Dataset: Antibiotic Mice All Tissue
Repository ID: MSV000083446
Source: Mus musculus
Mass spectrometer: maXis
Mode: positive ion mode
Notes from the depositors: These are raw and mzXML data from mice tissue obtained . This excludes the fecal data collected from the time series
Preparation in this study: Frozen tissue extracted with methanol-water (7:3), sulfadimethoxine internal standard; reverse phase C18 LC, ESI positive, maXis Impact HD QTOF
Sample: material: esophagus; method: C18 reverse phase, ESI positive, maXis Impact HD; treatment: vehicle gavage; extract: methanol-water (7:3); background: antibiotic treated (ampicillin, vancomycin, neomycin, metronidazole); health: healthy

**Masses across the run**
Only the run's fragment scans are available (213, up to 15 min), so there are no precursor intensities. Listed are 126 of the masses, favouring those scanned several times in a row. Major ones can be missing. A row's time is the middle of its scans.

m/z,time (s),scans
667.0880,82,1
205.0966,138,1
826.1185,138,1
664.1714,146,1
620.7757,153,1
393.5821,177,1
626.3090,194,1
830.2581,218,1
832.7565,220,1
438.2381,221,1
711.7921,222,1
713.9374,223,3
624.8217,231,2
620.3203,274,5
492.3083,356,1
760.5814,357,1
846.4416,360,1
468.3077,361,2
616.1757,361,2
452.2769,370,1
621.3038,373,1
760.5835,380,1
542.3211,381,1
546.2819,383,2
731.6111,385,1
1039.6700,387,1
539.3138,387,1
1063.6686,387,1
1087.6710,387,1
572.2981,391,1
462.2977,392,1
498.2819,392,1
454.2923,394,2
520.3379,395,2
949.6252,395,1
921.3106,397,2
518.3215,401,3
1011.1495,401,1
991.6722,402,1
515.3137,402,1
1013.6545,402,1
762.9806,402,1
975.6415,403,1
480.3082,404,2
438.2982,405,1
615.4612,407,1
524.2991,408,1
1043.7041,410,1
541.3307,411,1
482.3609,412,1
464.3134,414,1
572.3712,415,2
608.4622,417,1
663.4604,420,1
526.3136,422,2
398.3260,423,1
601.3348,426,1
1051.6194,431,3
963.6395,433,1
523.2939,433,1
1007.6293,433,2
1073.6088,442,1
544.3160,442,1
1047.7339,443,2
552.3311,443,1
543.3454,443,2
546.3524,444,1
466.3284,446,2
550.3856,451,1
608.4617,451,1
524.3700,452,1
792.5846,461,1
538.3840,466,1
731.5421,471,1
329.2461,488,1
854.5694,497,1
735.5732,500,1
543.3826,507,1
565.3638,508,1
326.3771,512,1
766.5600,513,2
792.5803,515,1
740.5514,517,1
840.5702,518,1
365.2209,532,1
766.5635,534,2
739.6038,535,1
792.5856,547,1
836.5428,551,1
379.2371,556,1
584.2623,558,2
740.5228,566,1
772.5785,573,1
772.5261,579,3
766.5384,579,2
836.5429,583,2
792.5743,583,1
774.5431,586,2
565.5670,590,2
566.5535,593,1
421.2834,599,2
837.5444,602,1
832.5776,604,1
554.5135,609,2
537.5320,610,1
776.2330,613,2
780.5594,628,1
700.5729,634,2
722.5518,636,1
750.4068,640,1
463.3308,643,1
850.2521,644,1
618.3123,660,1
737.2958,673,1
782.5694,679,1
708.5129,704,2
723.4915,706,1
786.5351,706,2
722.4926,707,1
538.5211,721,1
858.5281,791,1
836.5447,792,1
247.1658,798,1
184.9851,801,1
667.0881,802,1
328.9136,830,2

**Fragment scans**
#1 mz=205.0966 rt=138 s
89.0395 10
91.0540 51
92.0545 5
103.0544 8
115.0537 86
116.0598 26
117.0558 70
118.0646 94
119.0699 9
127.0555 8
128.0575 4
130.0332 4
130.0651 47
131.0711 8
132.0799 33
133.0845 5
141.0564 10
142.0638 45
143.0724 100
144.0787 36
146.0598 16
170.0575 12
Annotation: [M+H]+ of Tryptophan (C11H12N2O2); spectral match. NC(Cc1c[nH]c2ccccc12)C(=O)O. Compound class: Organoheterocyclic compounds > Indoles and derivatives.
Peak assignments:
  m/z 146.0598 C9H8NO+ (loss of C2H5NO)
  m/z 143.0724 C10H9N+•
  m/z 132.0799 C9H10N+ from *Cc1c[nH]c2ccccc12
  m/z 130.0651 C9H8N+ indolylmethyl (quinolinium)
  m/z 118.0646 C8H8N+ from *c1c[nH]c2ccccc12
  m/z 115.0537 C9H7+ (loss of C2H6N2O2)
  m/z 103.0544 C8H7+
  m/z 91.0540 C7H7+

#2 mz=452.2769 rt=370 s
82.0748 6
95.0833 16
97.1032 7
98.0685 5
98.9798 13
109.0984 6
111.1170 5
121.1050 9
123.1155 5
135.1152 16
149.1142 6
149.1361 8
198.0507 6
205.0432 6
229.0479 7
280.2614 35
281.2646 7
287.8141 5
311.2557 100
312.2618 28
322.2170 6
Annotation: lysophosphatidylethanolamine; LPE 16:1; C21H42NO7P; [M+H]+.
Peak assignments:
  m/z 311.2557 C19H35O3+
  m/z 280.2614 C18H34NO+
  m/z 111.1170 C8H15+

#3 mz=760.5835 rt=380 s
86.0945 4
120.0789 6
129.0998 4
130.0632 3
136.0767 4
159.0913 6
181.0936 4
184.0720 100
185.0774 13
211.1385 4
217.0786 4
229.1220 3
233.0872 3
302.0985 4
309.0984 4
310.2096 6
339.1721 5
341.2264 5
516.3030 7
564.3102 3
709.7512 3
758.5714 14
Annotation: phosphatidylcholine; PC 34:1; C42H82NO8P; [M+H]+.
Peak assignments:
  m/z 341.2264 C26H29+

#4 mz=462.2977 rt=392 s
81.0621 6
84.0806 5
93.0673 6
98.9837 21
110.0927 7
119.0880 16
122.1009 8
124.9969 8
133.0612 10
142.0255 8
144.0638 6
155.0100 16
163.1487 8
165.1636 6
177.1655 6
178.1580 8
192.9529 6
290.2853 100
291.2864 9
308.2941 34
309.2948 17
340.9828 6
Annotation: Likely the lipid LPE O-18:3 (C23H44NO6P, [M+H]+).
Peak assignments:
  m/z 308.2941 C20H38NO+
  m/z 290.2853 C20H36N+
  m/z 178.1580 C12H20N+
  m/z 165.1636 C12H21+
  m/z 163.1487 C12H19+
  m/z 155.0100 C3H8O5P+
  m/z 142.0255 C2H9NO4P+
  m/z 98.9837 H4O4P+
  m/z 84.0806 C5H10N+

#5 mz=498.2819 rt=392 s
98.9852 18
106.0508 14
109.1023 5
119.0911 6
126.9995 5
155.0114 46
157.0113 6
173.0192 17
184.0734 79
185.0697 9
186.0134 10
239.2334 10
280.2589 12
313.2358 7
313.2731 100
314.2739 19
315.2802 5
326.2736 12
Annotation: Tentatively the lipid LPS 16:0 (C22H44NO9P, [M+H]+). A better scan would help confirm this.
Peak assignments:
  m/z 313.2731 C19H37O3+
  m/z 313.2358 C18H33O4+

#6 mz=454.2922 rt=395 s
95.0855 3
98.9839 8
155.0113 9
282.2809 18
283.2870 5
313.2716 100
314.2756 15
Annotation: Fragments are those of a lysophosphatidylethanolamine. Mass fits LPE 16:0, C21H44NO7P, as [M+H]+.
Peak assignments:
  m/z 313.2716 C19H37O3+
  m/z 98.9839 H4O4P+

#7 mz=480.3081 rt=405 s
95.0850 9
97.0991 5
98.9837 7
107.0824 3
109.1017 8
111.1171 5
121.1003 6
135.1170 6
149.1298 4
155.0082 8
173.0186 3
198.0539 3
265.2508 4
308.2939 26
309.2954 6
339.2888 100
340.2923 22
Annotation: Fragments are those of a lysophosphatidylethanolamine. Mass fits LPE 18:1, C23H46NO7P, as [M+H]+.
Peak assignments:
  m/z 339.2888 C21H39O3+
  m/z 308.2939 C20H38NO+
  m/z 265.2508 C18H33O+
  m/z 135.1170 C10H15+
  m/z 121.1003 C9H13+
  m/z 111.1171 C8H15+
  m/z 109.1017 C8H13+
  m/z 98.9837 H4O4P+
  m/z 95.0850 C7H11+

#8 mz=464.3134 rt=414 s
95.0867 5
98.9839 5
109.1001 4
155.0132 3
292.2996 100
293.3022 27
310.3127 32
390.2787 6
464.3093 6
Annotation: LPE O-18:2, C23H46NO6P, [M+H]+ (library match). (ether lysophosphatidylethanolamine).
Peak assignments:
  m/z 464.3093 C23H47NO6P+ precursor
  m/z 292.2996 C20H38N+

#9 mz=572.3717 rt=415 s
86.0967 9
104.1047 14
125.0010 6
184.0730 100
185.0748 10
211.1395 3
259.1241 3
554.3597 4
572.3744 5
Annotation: Lipid LPC 22:4 (C30H54NO7P, [M+H]+), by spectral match. Compound class: lysophosphatidylcholine.
Peak assignments:
  m/z 572.3744 C30H55NO7P+ precursor
  m/z 554.3597 C30H53NO6P+ (loss of H2O)

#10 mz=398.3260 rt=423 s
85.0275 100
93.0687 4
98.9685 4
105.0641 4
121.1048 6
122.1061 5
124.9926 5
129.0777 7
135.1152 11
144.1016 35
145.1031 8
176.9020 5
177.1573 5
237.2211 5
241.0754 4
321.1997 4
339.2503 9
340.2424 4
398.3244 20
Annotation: [M+H]+ of CAR 16:1, C23H43NO4 (rule-based lipid annotation).
Peak assignments:
  m/z 398.3244 C23H44NO4+ precursor
  m/z 339.2503 C20H35O4+ (loss of C3H9N)
  m/z 237.2211 C16H29O+
  m/z 144.1016 C7H14NO2+
  m/z 93.0687 C7H9+
  m/z 85.0275 C4H5O2+

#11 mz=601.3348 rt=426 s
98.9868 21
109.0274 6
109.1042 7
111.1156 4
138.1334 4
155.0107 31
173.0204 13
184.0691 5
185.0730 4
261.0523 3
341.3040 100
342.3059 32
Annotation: Likely the lipid LPI 18:0 (C27H53O12P, [M+H]+).
Peak assignments:
  m/z 341.3040 C21H41O3+
  m/z 173.0204 C3H10O6P+
  m/z 155.0107 C3H8O5P+
  m/z 109.0274 C6H5O2+

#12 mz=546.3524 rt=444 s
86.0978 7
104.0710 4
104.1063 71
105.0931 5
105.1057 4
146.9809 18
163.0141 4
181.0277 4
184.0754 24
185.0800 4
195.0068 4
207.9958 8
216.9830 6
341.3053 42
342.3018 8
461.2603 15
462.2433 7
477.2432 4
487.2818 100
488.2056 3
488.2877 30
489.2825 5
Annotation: Tentatively the lipid LPC 18:0 (C26H54NO7P, [M+Na]+).
Peak assignments:
  m/z 461.2603 C21H43NaO7P+ (loss of C5H11N)
  m/z 341.3053 C21H41O3+
  m/z 146.9809 C2H5NaO4P+
  m/z 104.1063 C5H14NO+
  m/z 104.0710 C4H10NO2+

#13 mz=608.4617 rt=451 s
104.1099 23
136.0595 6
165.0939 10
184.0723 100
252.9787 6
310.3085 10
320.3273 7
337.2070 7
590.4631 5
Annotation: Likely the lipid LPC 24:0 (C32H66NO7P, [M+H]+).
Peak assignments:
  m/z 310.3085 C20H40NO+
  m/z 136.0595 C4H10NO4+

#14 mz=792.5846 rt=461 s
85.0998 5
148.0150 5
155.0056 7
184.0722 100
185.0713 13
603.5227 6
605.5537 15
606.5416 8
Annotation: Tentatively the lipid PC O-38:6 (C46H82NO7P, [M+H]+). A better scan would help confirm this.
Peak assignments:
  m/z 606.5416 C38H72NO4+
  m/z 605.5537 C42H71NO+•
  m/z 148.0150 C4H7NO3P+

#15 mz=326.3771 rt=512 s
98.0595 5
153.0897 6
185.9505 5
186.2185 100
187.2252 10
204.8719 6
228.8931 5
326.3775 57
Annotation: [M]+ of C22H48N; a weak lead is Didecyl-dimethylammonium, CCCCCCCCCC[N+](C)(C)CCCCCCCCCC or something close to it. Some main peaks are unassigned, so the spectrum may be mixed.

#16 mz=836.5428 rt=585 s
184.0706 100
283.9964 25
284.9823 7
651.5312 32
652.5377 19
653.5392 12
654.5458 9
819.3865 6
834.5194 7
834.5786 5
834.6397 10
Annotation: Fragments are those of a phosphatidylserine. Mass fits PS 40:6, C46H78NO10P, as [M+H]+.
Peak assignments:
  m/z 283.9964 C10H7NO7P+

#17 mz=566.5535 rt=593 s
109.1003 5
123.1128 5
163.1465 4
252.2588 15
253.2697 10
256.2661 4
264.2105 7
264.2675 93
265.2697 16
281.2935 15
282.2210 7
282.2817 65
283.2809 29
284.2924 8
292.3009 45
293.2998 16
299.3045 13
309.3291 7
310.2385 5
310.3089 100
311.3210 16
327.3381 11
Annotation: Tentatively the lipid Cer 36:1;O2 (C36H71NO3, [M+H]+). A better scan would help confirm this.
Peak assignments:
  m/z 310.3089 C20H40NO+
  m/z 292.3009 C20H38N+
  m/z 264.2675 C18H34N+
  m/z 109.1003 C8H13+

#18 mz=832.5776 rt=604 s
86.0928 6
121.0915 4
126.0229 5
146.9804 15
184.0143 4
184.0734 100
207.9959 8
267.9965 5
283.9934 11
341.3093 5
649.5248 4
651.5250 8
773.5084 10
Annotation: Tentatively the lipid PC 40:7 (C48H82NO8P, [M+H]+).
Peak assignments:
  m/z 773.5084 C45H74O8P+ (loss of C3H9N)
  m/z 283.9934 C10H7NO7P+
  m/z 184.0143 C7H7NO3P+

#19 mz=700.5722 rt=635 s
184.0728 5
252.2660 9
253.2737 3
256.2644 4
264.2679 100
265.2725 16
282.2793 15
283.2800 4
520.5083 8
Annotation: Fragments are those of a hexosylceramide. Mass fits HexCer 18:1;O2/16:0, C40H77NO8, as [M+H]+.
Peak assignments:
  m/z 520.5083 C34H66NO2+
  m/z 282.2793 C18H36NO+
  m/z 264.2679 C18H34N+

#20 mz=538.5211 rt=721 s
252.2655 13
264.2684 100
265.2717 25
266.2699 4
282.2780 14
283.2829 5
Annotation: [M+H]+ of Cer 18:1;O2/16:0, C34H67NO3 (rule-based lipid annotation).
Peak assignments:
  m/z 282.2780 C18H36NO+
  m/z 264.2684 C18H34N+

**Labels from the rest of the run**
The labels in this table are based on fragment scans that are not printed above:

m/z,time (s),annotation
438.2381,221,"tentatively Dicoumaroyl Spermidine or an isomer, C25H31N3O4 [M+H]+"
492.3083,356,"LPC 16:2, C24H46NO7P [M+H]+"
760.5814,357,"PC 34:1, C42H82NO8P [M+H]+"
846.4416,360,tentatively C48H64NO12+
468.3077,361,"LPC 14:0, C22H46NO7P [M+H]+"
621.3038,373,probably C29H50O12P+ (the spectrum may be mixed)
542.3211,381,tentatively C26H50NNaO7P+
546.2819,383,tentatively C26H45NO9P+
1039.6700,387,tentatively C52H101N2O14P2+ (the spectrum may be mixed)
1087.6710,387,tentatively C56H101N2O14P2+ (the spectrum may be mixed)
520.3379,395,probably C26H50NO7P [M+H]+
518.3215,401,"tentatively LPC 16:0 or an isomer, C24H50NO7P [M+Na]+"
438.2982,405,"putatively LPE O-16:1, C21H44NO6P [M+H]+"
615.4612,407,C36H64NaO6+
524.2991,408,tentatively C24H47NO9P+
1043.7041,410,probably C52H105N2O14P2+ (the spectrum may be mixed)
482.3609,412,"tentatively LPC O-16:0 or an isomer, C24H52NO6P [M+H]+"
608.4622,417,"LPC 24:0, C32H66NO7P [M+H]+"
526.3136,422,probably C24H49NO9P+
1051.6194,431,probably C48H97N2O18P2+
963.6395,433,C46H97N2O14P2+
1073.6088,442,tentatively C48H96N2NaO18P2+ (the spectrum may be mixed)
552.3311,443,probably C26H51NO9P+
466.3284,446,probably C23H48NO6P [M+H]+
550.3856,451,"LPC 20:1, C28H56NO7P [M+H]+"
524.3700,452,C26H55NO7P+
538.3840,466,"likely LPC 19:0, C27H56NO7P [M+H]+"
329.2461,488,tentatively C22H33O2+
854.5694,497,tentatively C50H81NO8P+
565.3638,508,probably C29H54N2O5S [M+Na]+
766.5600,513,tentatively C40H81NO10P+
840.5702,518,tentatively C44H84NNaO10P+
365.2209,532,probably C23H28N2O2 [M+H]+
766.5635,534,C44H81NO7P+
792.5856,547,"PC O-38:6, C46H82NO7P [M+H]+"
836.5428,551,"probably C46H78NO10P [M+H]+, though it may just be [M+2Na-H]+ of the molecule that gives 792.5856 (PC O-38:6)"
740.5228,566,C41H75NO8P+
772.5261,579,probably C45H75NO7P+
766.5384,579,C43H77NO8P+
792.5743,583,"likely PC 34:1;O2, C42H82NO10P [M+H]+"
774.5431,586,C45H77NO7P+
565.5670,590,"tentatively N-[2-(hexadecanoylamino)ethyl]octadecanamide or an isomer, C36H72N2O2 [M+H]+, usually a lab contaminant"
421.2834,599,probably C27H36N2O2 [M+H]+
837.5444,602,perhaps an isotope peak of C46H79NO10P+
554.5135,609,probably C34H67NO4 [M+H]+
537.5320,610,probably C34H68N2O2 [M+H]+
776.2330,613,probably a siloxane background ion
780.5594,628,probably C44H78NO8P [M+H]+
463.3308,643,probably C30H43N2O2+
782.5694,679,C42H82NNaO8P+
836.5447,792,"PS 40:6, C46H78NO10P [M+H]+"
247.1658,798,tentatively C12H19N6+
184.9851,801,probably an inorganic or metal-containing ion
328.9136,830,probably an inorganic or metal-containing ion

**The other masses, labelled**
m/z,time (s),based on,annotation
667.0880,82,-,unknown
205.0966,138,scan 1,"putatively Tryptophan, C11H12N2O2 [M+H]+"
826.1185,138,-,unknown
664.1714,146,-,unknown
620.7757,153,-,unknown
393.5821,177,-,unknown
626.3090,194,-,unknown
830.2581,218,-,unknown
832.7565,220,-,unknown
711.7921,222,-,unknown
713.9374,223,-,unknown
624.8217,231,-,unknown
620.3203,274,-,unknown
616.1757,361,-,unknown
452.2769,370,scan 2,"LPE 16:1, C21H42NO7P [M+H]+"
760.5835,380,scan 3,"PC 34:1, C42H82NO8P [M+H]+"
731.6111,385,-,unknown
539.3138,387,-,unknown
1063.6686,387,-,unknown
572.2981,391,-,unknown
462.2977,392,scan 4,"likely LPE O-18:3, C23H44NO6P [M+H]+"
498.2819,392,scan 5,"tentatively LPS 16:0, C22H44NO9P [M+H]+"
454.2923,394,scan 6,"LPE 16:0, C21H44NO7P [M+H]+"
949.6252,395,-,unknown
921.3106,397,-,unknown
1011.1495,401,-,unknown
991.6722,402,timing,probably [2M+H]+ of the molecule that gives 518.3215 (tentatively LPC 16:0 or an isomer)
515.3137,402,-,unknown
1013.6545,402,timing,probably [2M+Na]+ of the molecule that gives 518.3215 (tentatively LPC 16:0 or an isomer)
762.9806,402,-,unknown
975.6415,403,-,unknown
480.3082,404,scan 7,"LPE 18:1, C23H46NO7P [M+H]+"
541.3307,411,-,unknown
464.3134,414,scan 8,"putatively LPE O-18:2, C23H46NO6P [M+H]+"
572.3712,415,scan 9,"putatively LPC 22:4, C30H54NO7P [M+H]+"
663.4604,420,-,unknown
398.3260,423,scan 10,"CAR 16:1, C23H43NO4 [M+H]+"
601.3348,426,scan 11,"likely LPI 18:0, C27H53O12P [M+H]+"
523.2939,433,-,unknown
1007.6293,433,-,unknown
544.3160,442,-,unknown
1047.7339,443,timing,probably [2M+H]+ of the molecule that gives 546.3524 (tentatively LPC 18:0)
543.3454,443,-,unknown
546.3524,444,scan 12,"tentatively LPC 18:0, C26H54NO7P [M+Na]+"
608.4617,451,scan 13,"likely LPC 24:0, C32H66NO7P [M+H]+"
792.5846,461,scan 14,"tentatively PC O-38:6, C46H82NO7P [M+H]+"
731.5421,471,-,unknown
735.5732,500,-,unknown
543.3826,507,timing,probably [M+H]+ of the molecule that gives 565.3638 (C29H54N2O5S)
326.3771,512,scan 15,"tentatively Didecyl-dimethylammonium or an isomer, C22H48N [M]+ (the spectrum may be mixed), usually a lab contaminant"
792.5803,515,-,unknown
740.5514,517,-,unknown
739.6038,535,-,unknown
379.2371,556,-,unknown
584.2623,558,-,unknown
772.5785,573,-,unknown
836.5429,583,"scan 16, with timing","PS 40:6, C46H78NO10P [M+H]+, though it may just be [M+2Na-H]+ of the molecule that gives 792.5743 (likely PC 34:1;O2)"
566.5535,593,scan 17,"tentatively Cer 36:1;O2, C36H71NO3 [M+H]+"
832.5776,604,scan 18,"tentatively PC 40:7, C48H82NO8P [M+H]+"
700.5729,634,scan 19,"HexCer 18:1;O2/16:0, C40H77NO8 [M+H]+"
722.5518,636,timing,probably [M+Na]+ of the molecule that gives 700.5729 (HexCer 18:1;O2/16:0)
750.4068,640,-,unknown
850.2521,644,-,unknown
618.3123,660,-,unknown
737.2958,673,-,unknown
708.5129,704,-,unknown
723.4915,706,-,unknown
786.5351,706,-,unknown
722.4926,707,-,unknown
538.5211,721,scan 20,"Cer 18:1;O2/16:0, C34H67NO3 [M+H]+"
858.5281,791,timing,probably [M+Na]+ of the molecule that gives 836.5447 (PS 40:6)
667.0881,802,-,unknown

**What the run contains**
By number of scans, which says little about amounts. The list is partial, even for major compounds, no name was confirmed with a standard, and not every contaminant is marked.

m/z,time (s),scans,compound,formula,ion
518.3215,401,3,tentatively LPC 16:0 or an isomer,C24H50NO7P,[M+Na]+
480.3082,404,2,LPE 18:1,C23H46NO7P,[M+H]+
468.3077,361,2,LPC 14:0,C22H46NO7P,[M+H]+
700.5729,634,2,HexCer 18:1;O2/16:0,C40H77NO8,[M+H]+
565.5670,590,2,"tentatively N-[2-(hexadecanoylamino)ethyl]octadecanamide or an isomer, usually a lab contaminant",C36H72N2O2,[M+H]+
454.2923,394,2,LPE 16:0,C21H44NO7P,[M+H]+
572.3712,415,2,putatively LPC 22:4,C30H54NO7P,[M+H]+
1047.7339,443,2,tentatively LPC 18:0,C26H54NO7P,probably [2M+H]+
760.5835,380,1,PC 34:1,C42H82NO8P,[M+H]+
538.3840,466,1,likely LPC 19:0,C27H56NO7P,[M+H]+
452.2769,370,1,LPE 16:1,C21H42NO7P,[M+H]+
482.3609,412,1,tentatively LPC O-16:0 or an isomer,C24H52NO6P,[M+H]+
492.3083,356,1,LPC 16:2,C24H46NO7P,[M+H]+
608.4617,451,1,likely LPC 24:0,C32H66NO7P,[M+H]+
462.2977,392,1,likely LPE O-18:3,C23H44NO6P,[M+H]+
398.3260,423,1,CAR 16:1,C23H43NO4,[M+H]+
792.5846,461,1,tentatively PC O-38:6,C46H82NO7P,[M+H]+
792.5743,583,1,likely PC 34:1;O2,C42H82NO10P,[M+H]+
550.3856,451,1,LPC 20:1,C28H56NO7P,[M+H]+
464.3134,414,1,putatively LPE O-18:2,C23H46NO6P,[M+H]+
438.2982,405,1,putatively LPE O-16:1,C21H44NO6P,[M+H]+
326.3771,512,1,"tentatively Didecyl-dimethylammonium or an isomer (the spectrum may be mixed), usually a lab contaminant",C22H48N,[M]+
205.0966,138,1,putatively Tryptophan,C11H12N2O2,[M+H]+
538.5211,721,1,Cer 18:1;O2/16:0,C34H67NO3,[M+H]+
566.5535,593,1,tentatively Cer 36:1;O2,C36H71NO3,[M+H]+
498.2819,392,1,tentatively LPS 16:0,C22H44NO9P,[M+H]+
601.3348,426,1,likely LPI 18:0,C27H53O12P,[M+H]+
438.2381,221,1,tentatively Dicoumaroyl Spermidine or an isomer,C25H31N3O4,[M+H]+
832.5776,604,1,tentatively PC 40:7,C48H82NO8P,[M+H]+